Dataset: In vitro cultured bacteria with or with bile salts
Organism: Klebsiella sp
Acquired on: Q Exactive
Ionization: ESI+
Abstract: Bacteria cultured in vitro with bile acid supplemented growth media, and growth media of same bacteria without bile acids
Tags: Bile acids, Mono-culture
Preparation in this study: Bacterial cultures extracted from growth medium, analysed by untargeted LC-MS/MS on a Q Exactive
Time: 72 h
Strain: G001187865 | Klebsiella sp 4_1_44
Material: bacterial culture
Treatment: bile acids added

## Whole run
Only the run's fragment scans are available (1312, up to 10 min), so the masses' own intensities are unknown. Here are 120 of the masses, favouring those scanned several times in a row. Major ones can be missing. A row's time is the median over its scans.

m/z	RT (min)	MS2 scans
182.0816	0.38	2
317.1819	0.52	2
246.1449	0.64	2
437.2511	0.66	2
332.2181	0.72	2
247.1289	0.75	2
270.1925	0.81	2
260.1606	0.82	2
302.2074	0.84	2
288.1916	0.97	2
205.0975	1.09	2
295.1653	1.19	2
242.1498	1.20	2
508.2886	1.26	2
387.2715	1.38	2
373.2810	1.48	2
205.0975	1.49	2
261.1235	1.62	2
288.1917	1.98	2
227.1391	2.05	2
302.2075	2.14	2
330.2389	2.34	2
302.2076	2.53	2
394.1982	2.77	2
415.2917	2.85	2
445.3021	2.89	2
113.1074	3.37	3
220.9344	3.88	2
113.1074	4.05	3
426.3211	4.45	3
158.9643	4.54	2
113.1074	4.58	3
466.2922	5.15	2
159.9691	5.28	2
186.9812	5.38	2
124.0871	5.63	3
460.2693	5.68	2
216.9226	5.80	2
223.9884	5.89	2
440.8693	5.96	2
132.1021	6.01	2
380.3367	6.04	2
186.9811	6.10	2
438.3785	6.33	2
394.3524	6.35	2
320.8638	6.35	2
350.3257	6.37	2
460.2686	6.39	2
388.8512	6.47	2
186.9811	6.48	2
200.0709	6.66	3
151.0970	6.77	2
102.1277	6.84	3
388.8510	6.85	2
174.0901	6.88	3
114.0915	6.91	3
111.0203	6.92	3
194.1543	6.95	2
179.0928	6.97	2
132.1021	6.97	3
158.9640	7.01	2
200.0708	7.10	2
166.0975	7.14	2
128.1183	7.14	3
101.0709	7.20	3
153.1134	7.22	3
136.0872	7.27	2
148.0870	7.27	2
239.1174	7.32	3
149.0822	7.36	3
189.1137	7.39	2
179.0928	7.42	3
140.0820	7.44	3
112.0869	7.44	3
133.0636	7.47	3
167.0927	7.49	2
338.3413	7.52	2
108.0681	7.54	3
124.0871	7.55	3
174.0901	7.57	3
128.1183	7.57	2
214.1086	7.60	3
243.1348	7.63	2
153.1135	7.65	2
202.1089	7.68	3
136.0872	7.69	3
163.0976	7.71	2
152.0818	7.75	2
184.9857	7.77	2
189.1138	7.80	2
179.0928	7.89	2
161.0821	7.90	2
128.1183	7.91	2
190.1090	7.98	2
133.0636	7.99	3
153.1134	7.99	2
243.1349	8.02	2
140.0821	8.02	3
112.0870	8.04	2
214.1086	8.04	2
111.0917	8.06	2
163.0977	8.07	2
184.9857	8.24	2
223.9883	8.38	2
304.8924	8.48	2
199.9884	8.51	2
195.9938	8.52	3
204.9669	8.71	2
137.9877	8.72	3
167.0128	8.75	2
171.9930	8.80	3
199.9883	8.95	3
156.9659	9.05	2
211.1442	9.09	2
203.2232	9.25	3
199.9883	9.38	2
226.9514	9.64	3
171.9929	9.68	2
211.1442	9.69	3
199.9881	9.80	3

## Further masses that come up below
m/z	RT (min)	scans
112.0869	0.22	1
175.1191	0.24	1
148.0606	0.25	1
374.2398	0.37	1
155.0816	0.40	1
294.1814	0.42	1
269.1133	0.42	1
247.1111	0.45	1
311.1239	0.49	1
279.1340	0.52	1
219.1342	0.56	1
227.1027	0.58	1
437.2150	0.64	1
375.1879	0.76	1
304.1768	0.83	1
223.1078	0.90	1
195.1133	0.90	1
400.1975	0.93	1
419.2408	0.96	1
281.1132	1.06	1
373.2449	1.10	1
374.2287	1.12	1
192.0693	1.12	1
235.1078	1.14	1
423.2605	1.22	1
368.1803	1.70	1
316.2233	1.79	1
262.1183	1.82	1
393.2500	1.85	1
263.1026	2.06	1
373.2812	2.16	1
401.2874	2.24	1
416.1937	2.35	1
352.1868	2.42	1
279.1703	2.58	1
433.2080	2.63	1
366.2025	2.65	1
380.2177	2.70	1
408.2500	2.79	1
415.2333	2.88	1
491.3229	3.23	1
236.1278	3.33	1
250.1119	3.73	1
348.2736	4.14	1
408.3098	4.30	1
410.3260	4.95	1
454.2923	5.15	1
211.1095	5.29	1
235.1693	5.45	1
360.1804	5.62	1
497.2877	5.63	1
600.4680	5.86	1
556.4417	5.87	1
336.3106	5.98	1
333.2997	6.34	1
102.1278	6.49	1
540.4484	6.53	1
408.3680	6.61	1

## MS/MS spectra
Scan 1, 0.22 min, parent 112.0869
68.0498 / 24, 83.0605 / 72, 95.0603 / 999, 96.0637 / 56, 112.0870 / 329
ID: Histamine, NCCc1c[nH]cn1; C5H9N3, [M+H]+. No standard was run.
Structure candidates for C5H9N3 [M+H]+, most likely first: Histamine, NCCc1c[nH]cn1, p=97%; other, p=3%
Peaks: m/z 83.0605 C4H7N2+ (loss of CH3N); m/z 95.0603 C5H7N2+ (loss of NH3); m/z 112.0870 precursor

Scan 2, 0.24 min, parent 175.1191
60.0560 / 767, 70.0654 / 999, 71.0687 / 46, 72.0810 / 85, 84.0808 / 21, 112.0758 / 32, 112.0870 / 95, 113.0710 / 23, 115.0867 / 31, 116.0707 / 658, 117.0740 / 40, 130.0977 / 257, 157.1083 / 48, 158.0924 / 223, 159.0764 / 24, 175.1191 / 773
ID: Putatively Arginine (C6H14N4O2, [M+H]+): OC(=O)C(N)CCCNC(=N)N Isomers are not excluded.
Peaks: m/z 70.0654 C4H8N+ (loss of C2H7N3O2); m/z 72.0810 C4H10N+ (loss of C2H5N3O2); m/z 112.0870 C5H10N3+ (loss of CH5NO2); m/z 113.0710 C5H9N2O+ (loss of CH6N2O); m/z 115.0867 C5H11N2O+ (loss of CH4N2O); m/z 116.0707 C5H10NO2+ (*CCCC(N)C(=O)O); m/z 130.0977 C5H12N3O+ (loss of CH3NO); m/z 157.1083 C6H13N4O+ (loss of H2O); m/z 158.0924 C6H12N3O2+ (loss of NH3); m/z 175.1191 precursor

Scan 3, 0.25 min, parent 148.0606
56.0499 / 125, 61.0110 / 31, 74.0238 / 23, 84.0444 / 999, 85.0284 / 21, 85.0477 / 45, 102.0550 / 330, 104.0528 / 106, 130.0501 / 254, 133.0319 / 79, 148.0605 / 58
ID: [M+H]+, C5H9NO4, NC(CCC(=O)O)C(=O)O, glutamic acid [level 2].
Peaks: m/z 56.0499 C3H6N+ (loss of C2H4O4); m/z 84.0444 C4H6NO+ (loss of CH2O2 + H2O); m/z 85.0284 C4H5O2+ (loss of CH5NO2); m/z 102.0550 C4H8NO2+ (loss of CH2O2); m/z 130.0501 C5H8NO3+ (loss of H2O); m/z 148.0605 precursor

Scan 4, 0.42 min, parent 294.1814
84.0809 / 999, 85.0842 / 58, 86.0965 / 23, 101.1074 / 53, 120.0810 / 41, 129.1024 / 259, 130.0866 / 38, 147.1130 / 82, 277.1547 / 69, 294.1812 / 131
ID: Tentatively Lysylphenylalanine, NCCCCC(N)C(=O)NC(Cc1ccccc1)C(=O)O or a related isomer (C15H23N3O3, [M+H]+).
Peaks: m/z 84.0809 C5H10N+; m/z 101.1074 C5H13N2+ (loss of C10H11NO3); m/z 120.0810 C8H10N+ (loss of C7H14N2O3); m/z 129.1024 C6H13N2O+ (loss of C9H11NO2); m/z 147.1130 C6H15N2O2+ (loss of C9H9NO); m/z 277.1547 C15H21N2O3+ (loss of NH3); m/z 294.1812 precursor

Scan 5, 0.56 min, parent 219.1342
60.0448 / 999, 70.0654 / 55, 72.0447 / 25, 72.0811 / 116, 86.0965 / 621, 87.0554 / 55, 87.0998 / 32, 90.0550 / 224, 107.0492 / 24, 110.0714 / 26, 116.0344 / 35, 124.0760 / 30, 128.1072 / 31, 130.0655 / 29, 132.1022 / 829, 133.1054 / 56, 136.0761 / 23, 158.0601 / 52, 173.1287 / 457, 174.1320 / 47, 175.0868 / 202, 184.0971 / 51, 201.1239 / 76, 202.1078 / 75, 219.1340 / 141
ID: Putatively Serylleucine (C9H18N2O4, [M+H]+): CC(C)CC(NC(=O)C(N)CO)C(=O)O Alternative with the same formula: Ser-Ile (CCC(C)C(NC(=O)C(N)CO)C(=O)O).
Peaks: m/z 60.0448 C2H6NO+ (loss of C7H13NO3); m/z 70.0654 C4H8N+ (loss of C5H11NO4); m/z 72.0811 C4H10N+ (loss of C5H9NO4); m/z 86.0965 C5H12N+ (loss of C4H7NO4); m/z 87.0554 C3H7N2O+ (loss of C6H12O3); m/z 90.0550 C3H8NO2+ (loss of C6H11NO2); m/z 128.1072 C7H14NO+ (loss of C2H5NO3); m/z 132.1022 C6H14NO2+ (loss of C3H5NO2); m/z 173.1287 C8H17N2O2+ (loss of CH2O2); m/z 184.0971 C9H14NO3+ (loss of H2O + NH3); m/z 201.1239 C9H17N2O3+ (loss of H2O); m/z 202.1078 C9H16NO4+ (loss of NH3); m/z 219.1340 precursor

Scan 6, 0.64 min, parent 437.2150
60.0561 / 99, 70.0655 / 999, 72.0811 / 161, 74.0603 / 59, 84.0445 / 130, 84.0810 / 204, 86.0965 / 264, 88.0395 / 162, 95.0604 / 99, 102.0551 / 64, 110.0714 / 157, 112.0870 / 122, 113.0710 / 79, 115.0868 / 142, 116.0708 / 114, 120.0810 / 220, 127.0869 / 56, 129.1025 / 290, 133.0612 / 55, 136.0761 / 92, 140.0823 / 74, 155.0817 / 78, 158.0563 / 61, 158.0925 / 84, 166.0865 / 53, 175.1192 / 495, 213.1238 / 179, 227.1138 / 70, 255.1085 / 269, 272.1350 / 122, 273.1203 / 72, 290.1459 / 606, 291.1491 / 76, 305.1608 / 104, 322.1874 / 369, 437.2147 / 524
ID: Tentatively Asp-Arg-Phe, NC(N)=NCCCC(NC(=O)C(N)CC(=O)O)C(=O)NC(Cc1ccccc1)C(=O)O or a related isomer (C19H28N6O6, [M+H]+).
Peaks: m/z 70.0655 C4H8N+; m/z 72.0811 C4H10N+; m/z 74.0603 C3H8NO+; m/z 84.0445 C4H6NO+; m/z 84.0810 C5H10N+; m/z 86.0965 C5H12N+; m/z 88.0395 C3H6NO2+; m/z 95.0604 C5H7N2+; m/z 102.0551 C4H8NO2+; m/z 110.0714 C5H8N3+; m/z 112.0870 C5H10N3+; m/z 113.0710 C5H9N2O+; m/z 115.0868 C5H11N2O+; m/z 116.0708 C5H10NO2+; m/z 120.0810 C8H10N+; m/z 127.0869 C6H11N2O+; m/z 129.1025 C6H13N2O+; m/z 133.0612 C4H9N2O3+; m/z 136.0761 C8H10NO+; m/z 140.0823 C6H10N3O+; m/z 155.0817 C7H11N2O2+; m/z 158.0563 C5H8N3O3+; m/z 158.0925 C6H12N3O2+; m/z 166.0865 C9H12NO2+; m/z 175.1192 C6H15N4O2+; m/z 213.1238 C10H17N2O3+; m/z 227.1138 C9H15N4O3+; m/z 255.1085 C10H15N4O4+ (loss of C9H14N2O2); m/z 272.1350 C10H18N5O4+ (loss of C9H11NO2); m/z 273.1203 C10H17N4O5+ (loss of C9H12N2O); m/z 290.1459 C10H20N5O5+ (loss of C9H9NO); m/z 305.1608 C15H21N4O3+ (loss of C4H8N2O3); m/z 322.1874 C15H24N5O3+ (loss of C4H5NO3); m/z 437.2147 precursor

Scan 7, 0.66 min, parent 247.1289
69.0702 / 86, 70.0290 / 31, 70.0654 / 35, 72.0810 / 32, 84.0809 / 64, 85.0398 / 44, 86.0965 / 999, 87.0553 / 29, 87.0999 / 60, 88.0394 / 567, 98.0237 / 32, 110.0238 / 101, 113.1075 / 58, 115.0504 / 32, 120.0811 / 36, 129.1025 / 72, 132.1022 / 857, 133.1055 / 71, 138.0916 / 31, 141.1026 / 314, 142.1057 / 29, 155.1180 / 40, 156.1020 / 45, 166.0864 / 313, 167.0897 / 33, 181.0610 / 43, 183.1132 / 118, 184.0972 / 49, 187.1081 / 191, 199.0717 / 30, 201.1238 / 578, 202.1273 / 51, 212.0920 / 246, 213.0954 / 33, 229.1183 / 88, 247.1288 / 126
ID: aspartylleucine, C10H18N2O5, [M+H]+, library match (level 2). SMILES C(=O)(O)CC(N)C(=O)NC(CC(C)C)C(=O)O Isomers are not excluded.
Peaks: m/z 69.0702 C5H9+ (loss of C5H10N2O5); m/z 70.0290 C3H4NO+ (loss of C7H15NO4); m/z 70.0654 C4H8N+ (loss of C6H11NO5); m/z 72.0810 C4H10N+ (loss of C6H9NO5); m/z 84.0809 C5H10N+ (loss of C5H9NO5); m/z 85.0398 C3H5N2O+ (loss of C7H14O4); m/z 86.0965 C5H12N+ (loss of C5H7NO5); m/z 87.0553 C3H7N2O+ (loss of C7H12O4); m/z 88.0394 C3H6NO2+ (loss of C7H13NO3); m/z 98.0237 C4H4NO2+ (loss of C6H15NO3); m/z 110.0238 C5H4NO2+; m/z 113.1075 C6H13N2+ (loss of C4H6O5); m/z 115.0504 C4H7N2O2+ (loss of C6H12O3); m/z 120.0811 C8H10N+; m/z 129.1025 C6H13N2O+ (loss of C4H6O4); m/z 132.1022 C6H14NO2+ (loss of C4H5NO3); m/z 141.1026 C7H13N2O+ (loss of C3H6O4); m/z 155.1180 C8H15N2O+ (loss of C2H4O4); m/z 156.1020 C8H14NO2+ (loss of C2H5NO3); m/z 166.0864 C9H12NO2+; m/z 183.1132 C9H15N2O2+ (loss of CH2O2 + H2O); m/z 184.0972 C9H14NO3+ (loss of CH5NO2); m/z 187.1081 C8H15N2O3+ (loss of C2H4O2); m/z 201.1238 C9H17N2O3+ (loss of CH2O2); m/z 212.0920 C10H14NO4+ (loss of H2O + NH3); m/z 229.1183 C10H17N2O4+ (loss of H2O); m/z 247.1288 precursor

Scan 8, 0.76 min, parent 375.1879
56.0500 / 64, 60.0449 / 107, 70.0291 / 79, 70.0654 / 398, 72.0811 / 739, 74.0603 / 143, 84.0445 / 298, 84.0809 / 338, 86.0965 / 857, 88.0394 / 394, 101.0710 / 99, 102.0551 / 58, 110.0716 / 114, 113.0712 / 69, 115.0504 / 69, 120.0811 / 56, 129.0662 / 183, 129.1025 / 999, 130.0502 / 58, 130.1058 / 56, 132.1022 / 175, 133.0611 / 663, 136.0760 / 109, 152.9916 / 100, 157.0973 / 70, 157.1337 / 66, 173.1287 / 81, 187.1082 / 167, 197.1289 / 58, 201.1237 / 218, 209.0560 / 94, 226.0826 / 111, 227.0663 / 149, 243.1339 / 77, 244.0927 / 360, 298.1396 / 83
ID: Tentatively Leu-Asp-Gln, CC(C)CC(N)C(=O)NC(CC(=O)O)C(=O)NC(CCC(N)=O)C(=O)O or a related isomer (C15H26N4O7, [M+H]+).
Peaks: m/z 56.0500 C3H6N+; m/z 60.0449 C2H6NO+; m/z 70.0291 C3H4NO+; m/z 70.0654 C4H8N+; m/z 72.0811 C4H10N+; m/z 74.0603 C3H8NO+; m/z 84.0445 C4H6NO+; m/z 84.0809 C5H10N+; m/z 86.0965 C5H12N+; m/z 88.0394 C3H6NO2+; m/z 101.0710 C4H9N2O+; m/z 102.0551 C4H8NO2+; m/z 110.0716 C5H8N3+; m/z 113.0712 C5H9N2O+; m/z 115.0504 C4H7N2O2+; m/z 120.0811 C8H10N+; m/z 129.0662 C5H9N2O2+; m/z 129.1025 C6H13N2O+; m/z 130.0502 C5H8NO3+; m/z 132.1022 C6H14NO2+; m/z 133.0611 C4H9N2O3+; m/z 136.0760 C8H10NO+; m/z 157.0973 C7H13N2O2+; m/z 157.1337 C8H17N2O+; m/z 173.1287 C8H17N2O2+; m/z 187.1082 C8H15N2O3+ (loss of C7H12N2O4); m/z 197.1289 C10H17N2O2+ (loss of C5H10N2O5); m/z 201.1237 C9H17N2O3+ (loss of C6H10N2O4); m/z 226.0826 C9H12N3O4+ (loss of C6H15NO3); m/z 227.0663 C9H11N2O5+ (loss of C6H16N2O2); m/z 243.1339 C11H19N2O4+ (loss of C4H8N2O3); m/z 244.0927 C9H14N3O5+ (loss of C6H13NO2); m/z 298.1396 C13H20N3O5+ (loss of C2H7NO2)

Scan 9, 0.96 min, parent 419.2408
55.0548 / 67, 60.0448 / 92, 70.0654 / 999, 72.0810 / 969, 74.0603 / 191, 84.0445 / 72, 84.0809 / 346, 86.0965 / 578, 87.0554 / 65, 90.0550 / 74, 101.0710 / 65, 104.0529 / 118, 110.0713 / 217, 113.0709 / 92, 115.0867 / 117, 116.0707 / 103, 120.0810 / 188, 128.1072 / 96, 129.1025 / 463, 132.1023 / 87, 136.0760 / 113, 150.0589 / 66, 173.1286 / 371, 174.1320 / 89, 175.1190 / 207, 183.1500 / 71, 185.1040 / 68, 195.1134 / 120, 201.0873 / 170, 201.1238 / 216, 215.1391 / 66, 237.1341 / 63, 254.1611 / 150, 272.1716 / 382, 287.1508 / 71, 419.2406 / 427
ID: Tentatively Pro-Arg-Phe, NC(N)=NCCCC(NC(=O)C1CCCN1)C(=O)NC(Cc1ccccc1)C(=O)O or a related isomer (C20H30N6O4, [M+H]+).
Structure candidates for C20H30N6O4 [M+H]+, most likely first: Pro-Arg-Phe, NC(N)=NCCCC(NC(=O)C1CCCN1)C(=O)NC(Cc1ccccc1)C(=O)O, p=20%; other, p=80%
Peaks: m/z 55.0548 C4H7+; m/z 60.0448 C2H6NO+; m/z 70.0654 C4H8N+; m/z 72.0810 C4H10N+; m/z 74.0603 C3H8NO+; m/z 84.0445 C4H6NO+; m/z 84.0809 C5H10N+; m/z 86.0965 C5H12N+; m/z 87.0554 C3H7N2O+; m/z 90.0550 C3H8NO2+; m/z 101.0710 C4H9N2O+; m/z 110.0713 C5H8N3+; m/z 113.0709 C5H9N2O+; m/z 115.0867 C5H11N2O+; m/z 116.0707 C5H10NO2+; m/z 120.0810 C8H10N+; m/z 128.1072 C7H14NO+; m/z 129.1025 C6H13N2O+; m/z 132.1023 C6H14NO2+; m/z 136.0760 C8H10NO+; m/z 173.1286 C8H17N2O2+; m/z 175.1190 C6H15N4O2+; m/z 183.1500 C10H19N2O+; m/z 185.1040 C7H13N4O2+; m/z 195.1134 C10H15N2O2+; m/z 201.0873 C8H13N2O4+; m/z 201.1238 C9H17N2O3+; m/z 215.1391 C10H19N2O3+; m/z 237.1341 C11H17N4O2+ (loss of C9H14N2O2); m/z 254.1611 C11H20N5O2+ (loss of C9H11NO2); m/z 272.1716 C11H22N5O3+ (loss of C9H9NO); m/z 287.1508 C15H19N4O2+ (loss of C5H12N2O2); m/z 419.2406 precursor

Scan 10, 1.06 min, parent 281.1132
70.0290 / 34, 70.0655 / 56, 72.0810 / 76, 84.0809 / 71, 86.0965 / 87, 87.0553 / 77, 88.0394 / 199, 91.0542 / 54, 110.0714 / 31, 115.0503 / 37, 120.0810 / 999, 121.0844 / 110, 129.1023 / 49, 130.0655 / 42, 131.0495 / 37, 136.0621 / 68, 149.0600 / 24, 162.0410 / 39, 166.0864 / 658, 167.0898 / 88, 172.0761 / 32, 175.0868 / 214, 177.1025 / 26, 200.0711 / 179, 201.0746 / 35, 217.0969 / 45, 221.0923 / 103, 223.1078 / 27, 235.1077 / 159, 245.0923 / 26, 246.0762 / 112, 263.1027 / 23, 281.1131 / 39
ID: Asp-Phe, C13H16N2O5, [M+H]+, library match (level 2). SMILES NC(CC(=O)O)C(O)=NC(Cc1ccccc1)C(=O)O.
Peaks: m/z 70.0290 C3H4NO+; m/z 88.0394 C3H6NO2+ (loss of C10H11NO3); m/z 91.0542 C7H7+ benzyl/tropylium; m/z 120.0810 C8H10N+ phenylalanine immonium; m/z 130.0655 C9H8N+ (loss of C4H9NO5); m/z 131.0495 C9H7O+ (loss of C4H10N2O4); m/z 149.0600 C9H9O2+ (*C(Cc1ccccc1)C(=O)O); m/z 166.0864 C9H12NO2+ (loss of C4H5NO3); m/z 172.0761 C11H10NO+ (loss of C2H7NO4); m/z 175.0868 C10H11N2O+ (loss of C3H6O4); m/z 200.0711 C12H10NO2+; m/z 217.0969 C12H13N2O2+ (loss of CH2O2 + H2O); m/z 221.0923 C11H13N2O3+ (*C(N)C(O)=NC(Cc1ccccc1)C(=O)O); m/z 235.1077 C12H15N2O3+ (loss of CH2O2); m/z 245.0923 C13H13N2O3+ (loss of 2 H2O); m/z 246.0762 C13H12NO4+ (loss of H2O + NH3); m/z 263.1027 C13H15N2O4+ (loss of H2O); m/z 281.1131 precursor

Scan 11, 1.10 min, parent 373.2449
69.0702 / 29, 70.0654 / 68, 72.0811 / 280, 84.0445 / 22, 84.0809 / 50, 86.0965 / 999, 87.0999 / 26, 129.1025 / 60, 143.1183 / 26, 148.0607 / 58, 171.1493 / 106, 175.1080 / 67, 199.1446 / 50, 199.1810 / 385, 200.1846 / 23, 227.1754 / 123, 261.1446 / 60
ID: Tentatively Ile-Ile-Gln, CCC(C)C(N)C(=O)NC(C(=O)NC(CCC(N)=O)C(=O)O)C(C)CC or a related isomer (C17H32N4O5, [M+H]+). A better scan would help confirm this.
Structure candidates for C17H32N4O5 [M+H]+, most likely first: Ile-Ile-Gln, CCC(C)C(N)C(=O)NC(C(=O)NC(CCC(N)=O)C(=O)O)C(C)CC, p=10%; Ile-Leu-Gln, CCC(C)C(N)C(=O)NC(CC(C)C)C(=O)NC(CCC(N)=O)C(=O)O, p=3%; Leu-Leu-Gln, CC(C)CC(N)C(=O)NC(CC(C)C)C(=O)NC(CCC(N)=O)C(=O)O, p=3%; other, p=84%
Peaks: m/z 70.0654 C4H8N+; m/z 72.0811 C4H10N+; m/z 84.0809 C5H10N+; m/z 86.0965 C5H12N+; m/z 129.1025 C6H13N2O+; m/z 148.0607 C5H10NO4+; m/z 171.1493 C9H19N2O+; m/z 175.1080 C7H15N2O3+ (loss of C10H18N2O2); m/z 199.1446 C10H19N2O2+ (loss of C7H14N2O3); m/z 199.1810 C11H23N2O+ (loss of C6H10N2O4); m/z 227.1754 C12H23N2O2+ (loss of C5H10N2O3); m/z 261.1446 C11H21N2O5+ (loss of C6H12N2)

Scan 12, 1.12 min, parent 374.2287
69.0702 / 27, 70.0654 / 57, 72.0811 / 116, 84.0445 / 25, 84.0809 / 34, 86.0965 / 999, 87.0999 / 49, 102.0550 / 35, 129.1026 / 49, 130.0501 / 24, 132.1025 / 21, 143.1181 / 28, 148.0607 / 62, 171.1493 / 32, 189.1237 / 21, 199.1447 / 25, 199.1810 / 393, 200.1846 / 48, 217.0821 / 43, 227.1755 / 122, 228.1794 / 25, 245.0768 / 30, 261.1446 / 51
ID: Tentatively Ile-Ile-Glu, CCC(C)C(N)C(=O)NC(C(=O)NC(CCC(=O)O)C(=O)O)C(C)CC or a related isomer (C17H31N3O6, [M+H]+).
Structure candidates for C17H31N3O6 [M+H]+, most likely first: Ile-Ile-Glu, CCC(C)C(N)C(=O)NC(C(=O)NC(CCC(=O)O)C(=O)O)C(C)CC, p=16%; Leu-Leu-Glu, CC(C)CC(N)C(=O)NC(CC(C)C)C(=O)NC(CCC(=O)O)C(=O)O, p=10%; Ile-Leu-Glu, CCC(C)C(N)C(=O)NC(CC(C)C)C(=O)NC(CCC(=O)O)C(=O)O, p=7%; Leu-Ile-Glu, CCC(C)C(NC(=O)C(N)CC(C)C)C(=O)NC(CCC(=O)O)C(=O)O, p=5%; other, p=62%
Peaks: m/z 70.0654 C4H8N+; m/z 72.0811 C4H10N+; m/z 86.0965 C5H12N+; m/z 129.1026 C6H13N2O+; m/z 148.0607 C5H10NO4+; m/z 199.1810 C11H23N2O+ (loss of C6H9NO5); m/z 217.0821 C8H13N2O5+ (loss of C9H19NO); m/z 227.1755 C12H23N2O2+ (loss of C5H9NO4); m/z 261.1446 C11H21N2O5+ (loss of C6H11NO)

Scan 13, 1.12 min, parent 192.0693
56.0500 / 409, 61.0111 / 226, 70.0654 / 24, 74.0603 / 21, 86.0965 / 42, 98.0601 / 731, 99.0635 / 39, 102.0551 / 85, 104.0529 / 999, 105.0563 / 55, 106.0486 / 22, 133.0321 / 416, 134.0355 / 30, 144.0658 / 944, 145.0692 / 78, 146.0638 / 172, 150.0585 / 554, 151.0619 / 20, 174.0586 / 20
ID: Level 2: N-acetyl-dl-methionine | C7H13NO3S | [M+H]+ | CSCCC(N=C(C)O)C(=O)O Ambiguous: CCCC(=O)NC(CS)C(=O)O fits too.
Peaks: m/z 56.0500 C3H6N+ (loss of C4H8O3S); m/z 61.0111 C2H5S+ (loss of C5H9NO3); m/z 98.0601 C5H8NO+ (loss of C2H6O2S); m/z 102.0551 C4H8NO2+ (loss of C3H6OS); m/z 104.0529 C4H10NS+ (loss of C3H4O3); m/z 133.0321 C5H9O2S+ (loss of C2H5NO); m/z 144.0658 C6H10NO3+ (loss of CH4S); m/z 146.0638 C6H12NOS+ (loss of CH2O2); m/z 150.0585 C5H12NO2S+ (loss of C2H2O); m/z 174.0586 C7H12NO2S+ (loss of H2O)

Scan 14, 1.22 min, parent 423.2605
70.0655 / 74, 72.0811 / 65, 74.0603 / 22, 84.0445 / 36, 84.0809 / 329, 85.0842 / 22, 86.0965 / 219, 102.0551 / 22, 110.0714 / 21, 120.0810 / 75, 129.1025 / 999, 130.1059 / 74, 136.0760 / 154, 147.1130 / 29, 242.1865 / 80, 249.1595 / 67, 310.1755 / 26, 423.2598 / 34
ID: Tentatively Lys-Leu-Tyr, CC(C)CC(NC(=O)C(N)CCCCN)C(=O)NC(Cc1ccc(O)cc1)C(=O)O or a related isomer (C21H34N4O5, [M+H]+).
Structure candidates for C21H34N4O5 [M+H]+, most likely first: Lys-Leu-Tyr, CC(C)CC(NC(=O)C(N)CCCCN)C(=O)NC(Cc1ccc(O)cc1)C(=O)O, p=24%; Lys-Ile-Tyr, CCC(C)C(NC(=O)C(N)CCCCN)C(=O)NC(Cc1ccc(O)cc1)C(=O)O, p=13%; Leu-Lys-Tyr, CC(C)CC(N)C(=O)NC(CCCCN)C(=O)NC(Cc1ccc(O)cc1)C(=O)O, p=11%; other, p=52%
Peaks: m/z 70.0655 C4H8N+; m/z 72.0811 C4H10N+; m/z 84.0809 C5H10N+; m/z 86.0965 C5H12N+; m/z 120.0810 C8H10N+; m/z 129.1025 C6H13N2O+; m/z 136.0760 C8H10NO+; m/z 242.1865 C12H24N3O2+ (loss of C9H11NO3); m/z 249.1595 C14H21N2O2+ (loss of C7H14N2O3); m/z 423.2598 precursor

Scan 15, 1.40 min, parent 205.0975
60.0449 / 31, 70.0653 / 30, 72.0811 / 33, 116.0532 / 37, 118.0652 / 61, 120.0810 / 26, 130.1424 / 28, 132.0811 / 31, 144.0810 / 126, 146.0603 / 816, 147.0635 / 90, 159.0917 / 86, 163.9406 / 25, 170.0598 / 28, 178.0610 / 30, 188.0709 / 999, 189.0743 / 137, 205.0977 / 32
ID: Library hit: Tryptophan; C11H12N2O2; [M+H]+; NC(Cc1c[nH]c2ccccc12)C(=O)O. Ambiguous: O=C(O)CNCc1c[nH]c2ccccc12 fits too.
Peaks: m/z 118.0652 C8H8N+ (loss of C3H5NO2); m/z 132.0811 C9H10N+ (loss of C2H3NO2); m/z 144.0810 C10H10N+ (loss of CH3NO2); m/z 146.0603 C9H8NO+ (loss of C2H5NO); m/z 159.0917 C10H11N2+ (loss of CH2O2); m/z 170.0598 C11H8NO+ (loss of H2O + NH3); m/z 188.0709 C11H10NO2+ (loss of NH3); m/z 205.0977 precursor

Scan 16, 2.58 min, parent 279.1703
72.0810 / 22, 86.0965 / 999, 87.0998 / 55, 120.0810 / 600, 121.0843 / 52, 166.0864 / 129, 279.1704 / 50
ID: H-Leu-Phe-OH, C15H22N2O3, [M+H]+, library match (level 2). SMILES CC(C)CC(N)C(=O)NC(Cc1ccccc1)C(=O)O A positional isomer or stereoisomer could give the same spectrum.
Peaks: m/z 72.0810 C4H10N+; m/z 86.0965 C5H12N+ (loss of C10H11NO3); m/z 120.0810 C8H10N+ (loss of C7H13NO3); m/z 166.0864 C9H12NO2+ (loss of C6H11NO); m/z 279.1704 precursor

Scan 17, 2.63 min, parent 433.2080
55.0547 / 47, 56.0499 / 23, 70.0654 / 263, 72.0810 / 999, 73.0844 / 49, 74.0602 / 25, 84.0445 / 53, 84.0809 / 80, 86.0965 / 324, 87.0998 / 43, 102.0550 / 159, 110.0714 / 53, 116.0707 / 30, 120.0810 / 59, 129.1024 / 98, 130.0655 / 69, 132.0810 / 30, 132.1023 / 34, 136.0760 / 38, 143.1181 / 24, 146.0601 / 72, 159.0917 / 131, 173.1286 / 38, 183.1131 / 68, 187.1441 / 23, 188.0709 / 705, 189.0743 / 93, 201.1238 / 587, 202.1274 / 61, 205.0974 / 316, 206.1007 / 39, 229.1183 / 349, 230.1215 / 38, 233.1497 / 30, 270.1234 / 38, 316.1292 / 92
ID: Tentatively CC(C)C(N)C(=O)NC(CCC(=O)O)C(=O)NC(Cc1c[nH]c2ccccc12)C(=O)O or a related isomer (C21H28N4O6, [M+H]+).
Structure candidates for C21H28N4O6 [M+H]+, most likely first: CC(C)C(N)C(=O)NC(CCC(=O)O)C(=O)NC(Cc1c[nH]c2ccccc12)C(=O)O, p=34%; CC(C)C(NC(=O)C(N)CCC(=O)O)C(=O)NC(Cc1c[nH]c2ccccc12)C(=O)O, p=7%; other, p=59%
Peaks: m/z 55.0547 C4H7+; m/z 70.0654 C4H8N+; m/z 72.0810 C4H10N+; m/z 84.0445 C4H6NO+; m/z 84.0809 C5H10N+; m/z 86.0965 C5H12N+; m/z 102.0550 C4H8NO2+; m/z 110.0714 C5H8N3+; m/z 120.0810 C8H10N+; m/z 129.1024 C6H13N2O+; m/z 130.0655 C9H8N+; m/z 146.0601 C9H8NO+; m/z 159.0917 C10H11N2+; m/z 183.1131 C9H15N2O2+; m/z 188.0709 C11H10NO2+; m/z 201.1238 C9H17N2O3+; m/z 205.0974 C11H13N2O2+; m/z 229.1183 C10H17N2O4+; m/z 316.1292 C16H18N3O4+ (loss of C5H11NO2)

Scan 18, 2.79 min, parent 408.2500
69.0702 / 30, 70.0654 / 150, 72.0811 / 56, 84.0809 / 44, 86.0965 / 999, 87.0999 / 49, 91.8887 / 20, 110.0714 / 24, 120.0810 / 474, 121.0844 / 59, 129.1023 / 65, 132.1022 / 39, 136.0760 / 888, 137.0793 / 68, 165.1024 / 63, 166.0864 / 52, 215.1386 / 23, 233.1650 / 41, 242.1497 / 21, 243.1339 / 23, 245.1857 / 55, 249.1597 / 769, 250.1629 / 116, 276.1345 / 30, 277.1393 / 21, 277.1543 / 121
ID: Tentatively Tyr-Leu-Ile, CCC(C)C(NC(=O)C(CC(C)C)NC(=O)C(N)Cc1ccc(O)cc1)C(=O)O or a related isomer (C21H33N3O5, [M+H]+).
Peaks: m/z 70.0654 C4H8N+; m/z 72.0811 C4H10N+; m/z 84.0809 C5H10N+; m/z 86.0965 C5H12N+; m/z 120.0810 C8H10N+; m/z 129.1023 C6H13N2O+; m/z 136.0760 C8H10NO+; m/z 165.1024 C9H13N2O+; m/z 166.0864 C9H12NO2+; m/z 233.1650 C14H21N2O+ (loss of C7H13NO4); m/z 245.1857 C12H25N2O3+ (loss of C9H9NO2); m/z 249.1597 C14H21N2O2+ (loss of C7H13NO3); m/z 277.1543 C15H21N2O3+ (loss of C6H13NO2)

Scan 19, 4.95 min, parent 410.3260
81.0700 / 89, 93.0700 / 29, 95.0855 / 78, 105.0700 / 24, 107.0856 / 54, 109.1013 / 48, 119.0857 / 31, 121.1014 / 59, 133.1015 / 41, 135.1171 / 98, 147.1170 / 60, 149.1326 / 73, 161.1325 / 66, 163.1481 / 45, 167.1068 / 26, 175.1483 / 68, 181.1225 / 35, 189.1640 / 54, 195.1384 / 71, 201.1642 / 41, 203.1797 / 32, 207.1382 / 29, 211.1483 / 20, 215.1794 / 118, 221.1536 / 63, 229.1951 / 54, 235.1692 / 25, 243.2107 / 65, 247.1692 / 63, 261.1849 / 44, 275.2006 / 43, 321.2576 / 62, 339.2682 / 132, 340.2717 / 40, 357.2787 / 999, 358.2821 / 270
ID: [M+NH4]+, C24H40O4, CC(CCC(=O)O)C1CCC2C3CCC4CC(O)CCC4(C)C3CC(O)C12C, Deoxycholic acid [level 2] The spectrum does not separate it from ChenoDeoxyCholic acid (CC(CCC(=O)O)C1CCC2C3C(O)CC4CC(O)CCC4(C)C3CCC12C).
Peaks: m/z 81.0700 C6H9+; m/z 93.0700 C7H9+; m/z 95.0855 C7H11+; m/z 105.0700 C8H9+; m/z 107.0856 C8H11+; m/z 109.1013 C8H13+; m/z 119.0857 C9H11+; m/z 121.1014 C9H13+; m/z 133.1015 C10H13+; m/z 135.1171 C10H15+; m/z 147.1170 C11H15+; m/z 149.1326 C11H17+; m/z 161.1325 C12H17+; m/z 163.1481 C12H19+; m/z 175.1483 C13H19+; m/z 181.1225 C11H17O2+; m/z 189.1640 C14H21+; m/z 195.1384 C12H19O2+; m/z 201.1642 C15H21+; m/z 215.1794 C16H23+; m/z 221.1536 C14H21O2+ (loss of C10H23NO2); m/z 321.2576 C24H33+; m/z 339.2682 C24H35O+; m/z 357.2787 C24H37O2+ (loss of 2 H2O + NH3)

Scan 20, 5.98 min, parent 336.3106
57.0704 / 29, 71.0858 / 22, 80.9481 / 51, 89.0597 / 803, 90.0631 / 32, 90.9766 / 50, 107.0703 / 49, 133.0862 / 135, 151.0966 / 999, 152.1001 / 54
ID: Likely Triethylene Glycol Monododecyl Ether, CCCCCCCCCCCCOCCOCCOCCO or a close isomer (C18H38O4, [M+NH4]+). Class: Organooxygen compounds.
Peaks: m/z 107.0703 C4H11O3+; m/z 151.0966 C6H15O4+ (loss of C12H27N)

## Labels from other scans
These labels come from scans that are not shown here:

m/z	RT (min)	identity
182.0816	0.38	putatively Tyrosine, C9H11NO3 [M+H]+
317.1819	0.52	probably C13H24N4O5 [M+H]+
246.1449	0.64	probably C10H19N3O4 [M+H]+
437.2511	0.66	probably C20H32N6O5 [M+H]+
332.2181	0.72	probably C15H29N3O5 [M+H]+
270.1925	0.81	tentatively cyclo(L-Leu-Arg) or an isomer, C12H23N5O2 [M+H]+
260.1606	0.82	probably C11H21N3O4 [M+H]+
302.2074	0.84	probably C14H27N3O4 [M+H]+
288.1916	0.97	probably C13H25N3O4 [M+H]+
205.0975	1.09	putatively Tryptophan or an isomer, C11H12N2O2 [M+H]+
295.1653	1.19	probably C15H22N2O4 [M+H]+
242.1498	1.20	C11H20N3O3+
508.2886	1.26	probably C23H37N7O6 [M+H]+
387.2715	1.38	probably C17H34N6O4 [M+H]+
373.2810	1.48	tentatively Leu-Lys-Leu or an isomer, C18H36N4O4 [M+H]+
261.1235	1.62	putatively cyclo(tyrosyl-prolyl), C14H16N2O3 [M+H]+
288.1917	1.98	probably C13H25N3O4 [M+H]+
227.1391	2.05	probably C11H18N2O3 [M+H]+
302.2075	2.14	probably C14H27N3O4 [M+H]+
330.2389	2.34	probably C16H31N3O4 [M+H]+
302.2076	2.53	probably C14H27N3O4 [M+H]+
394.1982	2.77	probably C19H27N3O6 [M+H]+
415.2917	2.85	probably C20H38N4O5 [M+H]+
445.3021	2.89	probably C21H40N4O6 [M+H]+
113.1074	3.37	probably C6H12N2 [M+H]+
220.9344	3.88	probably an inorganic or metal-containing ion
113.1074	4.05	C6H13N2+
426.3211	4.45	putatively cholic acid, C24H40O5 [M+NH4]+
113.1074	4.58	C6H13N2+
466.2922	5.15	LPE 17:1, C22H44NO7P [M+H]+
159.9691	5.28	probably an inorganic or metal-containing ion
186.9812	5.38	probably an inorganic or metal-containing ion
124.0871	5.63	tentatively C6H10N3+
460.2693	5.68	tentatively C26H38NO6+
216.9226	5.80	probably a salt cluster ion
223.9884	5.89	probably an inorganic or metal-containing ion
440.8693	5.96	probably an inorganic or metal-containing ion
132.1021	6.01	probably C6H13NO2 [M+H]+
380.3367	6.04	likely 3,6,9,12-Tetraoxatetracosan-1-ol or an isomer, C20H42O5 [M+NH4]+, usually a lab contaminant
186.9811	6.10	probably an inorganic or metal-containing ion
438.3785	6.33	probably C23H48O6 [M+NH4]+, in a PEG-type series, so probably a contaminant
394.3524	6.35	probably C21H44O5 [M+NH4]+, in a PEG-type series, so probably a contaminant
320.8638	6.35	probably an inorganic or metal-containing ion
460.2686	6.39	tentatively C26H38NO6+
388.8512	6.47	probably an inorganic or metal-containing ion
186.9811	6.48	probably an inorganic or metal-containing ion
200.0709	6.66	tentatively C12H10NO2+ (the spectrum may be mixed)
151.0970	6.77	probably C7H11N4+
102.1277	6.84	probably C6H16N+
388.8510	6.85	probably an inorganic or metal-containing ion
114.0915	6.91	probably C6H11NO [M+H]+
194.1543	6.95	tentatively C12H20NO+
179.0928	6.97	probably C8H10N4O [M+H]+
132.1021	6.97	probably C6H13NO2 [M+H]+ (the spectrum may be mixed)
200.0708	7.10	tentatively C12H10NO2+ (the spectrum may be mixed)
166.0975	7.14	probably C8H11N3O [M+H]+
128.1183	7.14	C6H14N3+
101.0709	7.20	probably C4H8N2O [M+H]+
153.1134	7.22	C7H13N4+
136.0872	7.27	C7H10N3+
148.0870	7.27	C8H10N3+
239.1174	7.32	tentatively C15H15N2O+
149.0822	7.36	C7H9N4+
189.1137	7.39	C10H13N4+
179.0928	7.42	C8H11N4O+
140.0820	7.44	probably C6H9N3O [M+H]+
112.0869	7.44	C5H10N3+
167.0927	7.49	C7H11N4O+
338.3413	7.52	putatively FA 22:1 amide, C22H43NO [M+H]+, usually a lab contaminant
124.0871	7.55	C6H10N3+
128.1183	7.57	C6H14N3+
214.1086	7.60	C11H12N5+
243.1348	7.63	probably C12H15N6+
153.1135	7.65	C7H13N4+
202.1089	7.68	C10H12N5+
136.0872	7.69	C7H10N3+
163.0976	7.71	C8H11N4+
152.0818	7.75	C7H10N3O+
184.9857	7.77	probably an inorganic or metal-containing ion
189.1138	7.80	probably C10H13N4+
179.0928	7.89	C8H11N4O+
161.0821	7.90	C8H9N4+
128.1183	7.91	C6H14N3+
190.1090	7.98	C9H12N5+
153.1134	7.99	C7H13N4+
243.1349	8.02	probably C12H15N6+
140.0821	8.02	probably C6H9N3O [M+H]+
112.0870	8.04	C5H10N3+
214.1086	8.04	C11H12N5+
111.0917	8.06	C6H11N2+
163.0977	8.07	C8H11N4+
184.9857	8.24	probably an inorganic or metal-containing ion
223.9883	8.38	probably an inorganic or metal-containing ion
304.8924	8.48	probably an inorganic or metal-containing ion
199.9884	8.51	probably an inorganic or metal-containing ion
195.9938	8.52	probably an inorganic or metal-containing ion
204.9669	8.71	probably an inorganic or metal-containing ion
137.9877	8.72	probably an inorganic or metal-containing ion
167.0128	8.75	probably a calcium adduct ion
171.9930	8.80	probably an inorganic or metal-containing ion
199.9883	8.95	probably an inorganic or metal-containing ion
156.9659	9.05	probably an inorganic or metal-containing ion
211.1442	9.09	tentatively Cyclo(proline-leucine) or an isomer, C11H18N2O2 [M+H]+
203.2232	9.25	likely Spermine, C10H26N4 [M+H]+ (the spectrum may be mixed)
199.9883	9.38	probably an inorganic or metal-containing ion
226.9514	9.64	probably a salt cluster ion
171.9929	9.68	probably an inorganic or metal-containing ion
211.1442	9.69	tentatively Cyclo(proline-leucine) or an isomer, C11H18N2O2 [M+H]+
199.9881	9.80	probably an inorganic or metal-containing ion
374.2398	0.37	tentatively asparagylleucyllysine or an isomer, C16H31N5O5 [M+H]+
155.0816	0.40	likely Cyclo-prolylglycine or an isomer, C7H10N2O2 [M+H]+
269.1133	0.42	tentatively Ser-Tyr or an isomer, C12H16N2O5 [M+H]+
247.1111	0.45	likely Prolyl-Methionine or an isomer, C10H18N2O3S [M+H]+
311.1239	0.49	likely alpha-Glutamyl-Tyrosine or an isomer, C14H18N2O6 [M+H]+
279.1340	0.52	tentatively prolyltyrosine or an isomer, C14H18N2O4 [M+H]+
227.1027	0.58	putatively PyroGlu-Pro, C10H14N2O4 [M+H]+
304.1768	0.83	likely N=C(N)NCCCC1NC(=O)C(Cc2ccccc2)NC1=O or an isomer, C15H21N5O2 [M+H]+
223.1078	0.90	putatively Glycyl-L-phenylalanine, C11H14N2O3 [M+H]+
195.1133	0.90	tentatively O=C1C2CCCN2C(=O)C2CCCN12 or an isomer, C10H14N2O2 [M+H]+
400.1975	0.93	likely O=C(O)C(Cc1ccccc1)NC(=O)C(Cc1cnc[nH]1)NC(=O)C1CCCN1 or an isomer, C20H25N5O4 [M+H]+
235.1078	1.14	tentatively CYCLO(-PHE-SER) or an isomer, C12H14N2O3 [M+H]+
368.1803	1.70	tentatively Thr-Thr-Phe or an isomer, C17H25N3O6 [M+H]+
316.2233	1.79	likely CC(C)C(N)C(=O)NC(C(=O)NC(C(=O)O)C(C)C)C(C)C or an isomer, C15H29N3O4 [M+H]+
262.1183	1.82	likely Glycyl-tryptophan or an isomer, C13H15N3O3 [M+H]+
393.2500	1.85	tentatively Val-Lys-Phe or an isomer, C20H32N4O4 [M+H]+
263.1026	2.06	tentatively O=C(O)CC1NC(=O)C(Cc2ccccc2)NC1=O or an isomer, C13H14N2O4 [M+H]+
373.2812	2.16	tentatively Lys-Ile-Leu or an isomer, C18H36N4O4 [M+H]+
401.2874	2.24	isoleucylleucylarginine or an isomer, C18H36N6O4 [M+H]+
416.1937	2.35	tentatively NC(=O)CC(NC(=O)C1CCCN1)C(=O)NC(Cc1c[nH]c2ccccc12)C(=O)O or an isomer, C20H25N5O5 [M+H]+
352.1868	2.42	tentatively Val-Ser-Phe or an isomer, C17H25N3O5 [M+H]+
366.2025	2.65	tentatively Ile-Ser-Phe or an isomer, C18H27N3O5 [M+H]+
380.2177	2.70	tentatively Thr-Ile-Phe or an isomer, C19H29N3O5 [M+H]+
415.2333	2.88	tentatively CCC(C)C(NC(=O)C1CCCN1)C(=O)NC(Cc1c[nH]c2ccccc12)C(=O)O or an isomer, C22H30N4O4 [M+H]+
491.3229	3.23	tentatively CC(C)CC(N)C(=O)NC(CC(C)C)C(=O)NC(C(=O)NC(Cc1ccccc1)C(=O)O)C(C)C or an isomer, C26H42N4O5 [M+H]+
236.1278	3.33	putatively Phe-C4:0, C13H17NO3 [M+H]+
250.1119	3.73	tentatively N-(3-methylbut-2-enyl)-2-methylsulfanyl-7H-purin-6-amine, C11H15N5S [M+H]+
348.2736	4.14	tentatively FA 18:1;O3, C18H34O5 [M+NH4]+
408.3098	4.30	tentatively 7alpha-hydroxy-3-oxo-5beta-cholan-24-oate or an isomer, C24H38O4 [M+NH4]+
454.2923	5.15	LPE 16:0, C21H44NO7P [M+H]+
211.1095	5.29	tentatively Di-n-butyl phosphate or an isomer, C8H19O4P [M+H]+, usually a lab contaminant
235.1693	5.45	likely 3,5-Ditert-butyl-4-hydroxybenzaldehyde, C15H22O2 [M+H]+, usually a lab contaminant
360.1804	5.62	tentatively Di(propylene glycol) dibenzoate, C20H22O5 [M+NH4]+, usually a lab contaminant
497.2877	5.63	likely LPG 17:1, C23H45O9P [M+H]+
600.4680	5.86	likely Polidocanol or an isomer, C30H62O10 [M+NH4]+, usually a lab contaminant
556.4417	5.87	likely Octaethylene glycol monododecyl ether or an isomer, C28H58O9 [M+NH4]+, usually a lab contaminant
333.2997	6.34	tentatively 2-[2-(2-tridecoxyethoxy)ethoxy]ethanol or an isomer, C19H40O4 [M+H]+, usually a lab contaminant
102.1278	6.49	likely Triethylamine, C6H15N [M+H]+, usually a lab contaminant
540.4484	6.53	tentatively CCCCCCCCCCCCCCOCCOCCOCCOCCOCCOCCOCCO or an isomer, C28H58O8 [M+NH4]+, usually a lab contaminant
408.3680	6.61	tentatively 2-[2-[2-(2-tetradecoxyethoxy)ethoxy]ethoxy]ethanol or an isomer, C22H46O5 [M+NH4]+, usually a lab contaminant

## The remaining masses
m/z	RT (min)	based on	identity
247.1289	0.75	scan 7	putatively aspartylleucine or an isomer, C10H18N2O5 [M+H]+
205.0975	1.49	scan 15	putatively Tryptophan or an isomer, C11H12N2O2 [M+H]+
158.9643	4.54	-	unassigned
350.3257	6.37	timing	probably [M+NH4]+ of the molecule that gives 333.2997 (tentatively 2-[2-(2-tridecoxyethoxy)ethoxy]ethanol or an isomer), usually a lab contaminant
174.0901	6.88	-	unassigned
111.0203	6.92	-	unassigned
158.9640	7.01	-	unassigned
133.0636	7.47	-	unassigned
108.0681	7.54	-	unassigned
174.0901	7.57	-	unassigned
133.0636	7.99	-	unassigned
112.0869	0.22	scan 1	Histamine, C5H9N3 [M+H]+
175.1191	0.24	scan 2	putatively Arginine, C6H14N4O2 [M+H]+
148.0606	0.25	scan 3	putatively glutamic acid, C5H9NO4 [M+H]+
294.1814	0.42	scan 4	tentatively Lysylphenylalanine or an isomer, C15H23N3O3 [M+H]+
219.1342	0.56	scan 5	putatively Serylleucine or an isomer, C9H18N2O4 [M+H]+
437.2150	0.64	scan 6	tentatively Asp-Arg-Phe or an isomer, C19H28N6O6 [M+H]+
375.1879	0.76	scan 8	tentatively Leu-Asp-Gln or an isomer, C15H26N4O7 [M+H]+
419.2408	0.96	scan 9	tentatively Pro-Arg-Phe or an isomer, C20H30N6O4 [M+H]+
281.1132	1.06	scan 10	putatively Asp-Phe, C13H16N2O5 [M+H]+
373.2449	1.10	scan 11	tentatively Ile-Ile-Gln or an isomer, C17H32N4O5 [M+H]+
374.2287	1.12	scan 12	tentatively Ile-Ile-Glu or an isomer, C17H31N3O6 [M+H]+
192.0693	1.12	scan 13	putatively N-acetyl-dl-methionine or an isomer, C7H13NO3S [M+H]+
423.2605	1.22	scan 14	tentatively Lys-Leu-Tyr or an isomer, C21H34N4O5 [M+H]+
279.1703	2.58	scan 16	putatively H-Leu-Phe-OH or an isomer, C15H22N2O3 [M+H]+
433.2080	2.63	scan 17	tentatively CC(C)C(N)C(=O)NC(CCC(=O)O)C(=O)NC(Cc1c[nH]c2ccccc12)C(=O)O or an isomer, C21H28N4O6 [M+H]+
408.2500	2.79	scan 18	tentatively Tyr-Leu-Ile or an isomer, C21H33N3O5 [M+H]+
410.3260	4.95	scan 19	putatively Deoxycholic acid or an isomer, C24H40O4 [M+NH4]+
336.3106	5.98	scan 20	likely Triethylene Glycol Monododecyl Ether or an isomer, C18H38O4 [M+NH4]+, usually a lab contaminant

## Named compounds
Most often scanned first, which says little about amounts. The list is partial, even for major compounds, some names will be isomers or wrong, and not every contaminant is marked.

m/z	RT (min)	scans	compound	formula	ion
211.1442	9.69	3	tentatively Cyclo(proline-leucine) or an isomer	C11H18N2O2	[M+H]+
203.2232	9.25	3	likely Spermine (the spectrum may be mixed)	C10H26N4	[M+H]+
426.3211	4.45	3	putatively cholic acid	C24H40O5	[M+NH4]+
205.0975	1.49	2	putatively Tryptophan or an isomer	C11H12N2O2	[M+H]+
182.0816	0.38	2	putatively Tyrosine	C9H11NO3	[M+H]+
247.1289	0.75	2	putatively aspartylleucine or an isomer	C10H18N2O5	[M+H]+
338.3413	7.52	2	putatively FA 22:1 amide, usually a lab contaminant	C22H43NO	[M+H]+
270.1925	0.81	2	tentatively cyclo(L-Leu-Arg) or an isomer	C12H23N5O2	[M+H]+
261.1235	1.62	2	putatively cyclo(tyrosyl-prolyl)	C14H16N2O3	[M+H]+
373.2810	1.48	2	tentatively Leu-Lys-Leu or an isomer	C18H36N4O4	[M+H]+
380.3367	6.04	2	likely 3,6,9,12-Tetraoxatetracosan-1-ol or an isomer, usually a lab contaminant	C20H42O5	[M+NH4]+
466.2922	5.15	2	LPE 17:1	C22H44NO7P	[M+H]+
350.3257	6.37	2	tentatively 2-[2-(2-tridecoxyethoxy)ethoxy]ethanol or an isomer, usually a lab contaminant	C19H40O4	probably [M+NH4]+
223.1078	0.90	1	putatively Glycyl-L-phenylalanine	C11H14N2O3	[M+H]+
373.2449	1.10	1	tentatively Ile-Ile-Gln or an isomer	C17H32N4O5	[M+H]+
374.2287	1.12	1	tentatively Ile-Ile-Glu or an isomer	C17H31N3O6	[M+H]+
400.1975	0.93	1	likely O=C(O)C(Cc1ccccc1)NC(=O)C(Cc1cnc[nH]1)NC(=O)C1CCCN1 or an isomer	C20H25N5O4	[M+H]+
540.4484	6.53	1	tentatively CCCCCCCCCCCCCCOCCOCCOCCOCCOCCOCCOCCO or an isomer, usually a lab contaminant	C28H58O8	[M+NH4]+
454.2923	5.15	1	LPE 16:0	C21H44NO7P	[M+H]+
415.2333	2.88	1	tentatively CCC(C)C(NC(=O)C1CCCN1)C(=O)NC(Cc1c[nH]c2ccccc12)C(=O)O or an isomer	C22H30N4O4	[M+H]+
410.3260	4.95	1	putatively Deoxycholic acid or an isomer	C24H40O4	[M+NH4]+
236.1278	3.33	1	putatively Phe-C4:0	C13H17NO3	[M+H]+
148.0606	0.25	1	putatively glutamic acid	C5H9NO4	[M+H]+
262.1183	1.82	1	likely Glycyl-tryptophan or an isomer	C13H15N3O3	[M+H]+
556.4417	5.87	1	likely Octaethylene glycol monododecyl ether or an isomer, usually a lab contaminant	C28H58O9	[M+NH4]+
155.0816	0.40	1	likely Cyclo-prolylglycine or an isomer	C7H10N2O2	[M+H]+
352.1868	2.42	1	tentatively Val-Ser-Phe or an isomer	C17H25N3O5	[M+H]+
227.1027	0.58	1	putatively PyroGlu-Pro	C10H14N2O4	[M+H]+
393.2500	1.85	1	tentatively Val-Lys-Phe or an isomer	C20H32N4O4	[M+H]+
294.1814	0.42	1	tentatively Lysylphenylalanine or an isomer	C15H23N3O3	[M+H]+
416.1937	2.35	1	tentatively NC(=O)CC(NC(=O)C1CCCN1)C(=O)NC(Cc1c[nH]c2ccccc12)C(=O)O or an isomer	C20H25N5O5	[M+H]+
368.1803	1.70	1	tentatively Thr-Thr-Phe or an isomer	C17H25N3O6	[M+H]+
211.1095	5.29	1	tentatively Di-n-butyl phosphate or an isomer, usually a lab contaminant	C8H19O4P	[M+H]+
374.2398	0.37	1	tentatively asparagylleucyllysine or an isomer	C16H31N5O5	[M+H]+
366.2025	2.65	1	tentatively Ile-Ser-Phe or an isomer	C18H27N3O5	[M+H]+
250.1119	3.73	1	tentatively N-(3-methylbut-2-enyl)-2-methylsulfanyl-7H-purin-6-amine	C11H15N5S	[M+H]+
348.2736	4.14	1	tentatively FA 18:1;O3	C18H34O5	[M+NH4]+
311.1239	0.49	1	likely alpha-Glutamyl-Tyrosine or an isomer	C14H18N2O6	[M+H]+
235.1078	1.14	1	tentatively CYCLO(-PHE-SER) or an isomer	C12H14N2O3	[M+H]+
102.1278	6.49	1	likely Triethylamine, usually a lab contaminant	C6H15N	[M+H]+
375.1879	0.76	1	tentatively Leu-Asp-Gln or an isomer	C15H26N4O7	[M+H]+
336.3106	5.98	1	likely Triethylene Glycol Monododecyl Ether or an isomer, usually a lab contaminant	C18H38O4	[M+NH4]+
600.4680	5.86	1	likely Polidocanol or an isomer, usually a lab contaminant	C30H62O10	[M+NH4]+
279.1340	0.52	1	tentatively prolyltyrosine or an isomer	C14H18N2O4	[M+H]+
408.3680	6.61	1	tentatively 2-[2-[2-(2-tetradecoxyethoxy)ethoxy]ethoxy]ethanol or an isomer, usually a lab contaminant	C22H46O5	[M+NH4]+
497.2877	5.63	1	likely LPG 17:1	C23H45O9P	[M+H]+
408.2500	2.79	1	tentatively Tyr-Leu-Ile or an isomer	C21H33N3O5	[M+H]+
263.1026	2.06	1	tentatively O=C(O)CC1NC(=O)C(Cc2ccccc2)NC1=O or an isomer	C13H14N2O4	[M+H]+
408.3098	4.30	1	tentatively 7alpha-hydroxy-3-oxo-5beta-cholan-24-oate or an isomer	C24H38O4	[M+NH4]+
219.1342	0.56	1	putatively Serylleucine or an isomer	C9H18N2O4	[M+H]+
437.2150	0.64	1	tentatively Asp-Arg-Phe or an isomer	C19H28N6O6	[M+H]+
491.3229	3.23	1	tentatively CC(C)CC(N)C(=O)NC(CC(C)C)C(=O)NC(C(=O)NC(Cc1ccccc1)C(=O)O)C(C)C or an isomer	C26H42N4O5	[M+H]+
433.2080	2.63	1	tentatively CC(C)C(N)C(=O)NC(CCC(=O)O)C(=O)NC(Cc1c[nH]c2ccccc12)C(=O)O or an isomer	C21H28N4O6	[M+H]+
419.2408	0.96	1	tentatively Pro-Arg-Phe or an isomer	C20H30N6O4	[M+H]+
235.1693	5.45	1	likely 3,5-Ditert-butyl-4-hydroxybenzaldehyde, usually a lab contaminant	C15H22O2	[M+H]+
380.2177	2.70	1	tentatively Thr-Ile-Phe or an isomer	C19H29N3O5	[M+H]+
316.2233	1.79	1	likely CC(C)C(N)C(=O)NC(C(=O)NC(C(=O)O)C(C)C)C(C)C or an isomer	C15H29N3O4	[M+H]+
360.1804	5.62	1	tentatively Di(propylene glycol) dibenzoate, usually a lab contaminant	C20H22O5	[M+NH4]+
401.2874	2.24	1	isoleucylleucylarginine or an isomer	C18H36N6O4	[M+H]+
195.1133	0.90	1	tentatively O=C1C2CCCN2C(=O)C2CCCN12 or an isomer	C10H14N2O2	[M+H]+
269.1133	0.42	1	tentatively Ser-Tyr or an isomer	C12H16N2O5	[M+H]+
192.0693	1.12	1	putatively N-acetyl-dl-methionine or an isomer	C7H13NO3S	[M+H]+
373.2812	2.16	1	tentatively Lys-Ile-Leu or an isomer	C18H36N4O4	[M+H]+
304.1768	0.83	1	likely N=C(N)NCCCC1NC(=O)C(Cc2ccccc2)NC1=O or an isomer	C15H21N5O2	[M+H]+
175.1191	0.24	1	putatively Arginine	C6H14N4O2	[M+H]+
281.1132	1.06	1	putatively Asp-Phe	C13H16N2O5	[M+H]+
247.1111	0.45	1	likely Prolyl-Methionine or an isomer	C10H18N2O3S	[M+H]+
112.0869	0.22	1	Histamine	C5H9N3	[M+H]+
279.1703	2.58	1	putatively H-Leu-Phe-OH or an isomer	C15H22N2O3	[M+H]+
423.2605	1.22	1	tentatively Lys-Leu-Tyr or an isomer	C21H34N4O5	[M+H]+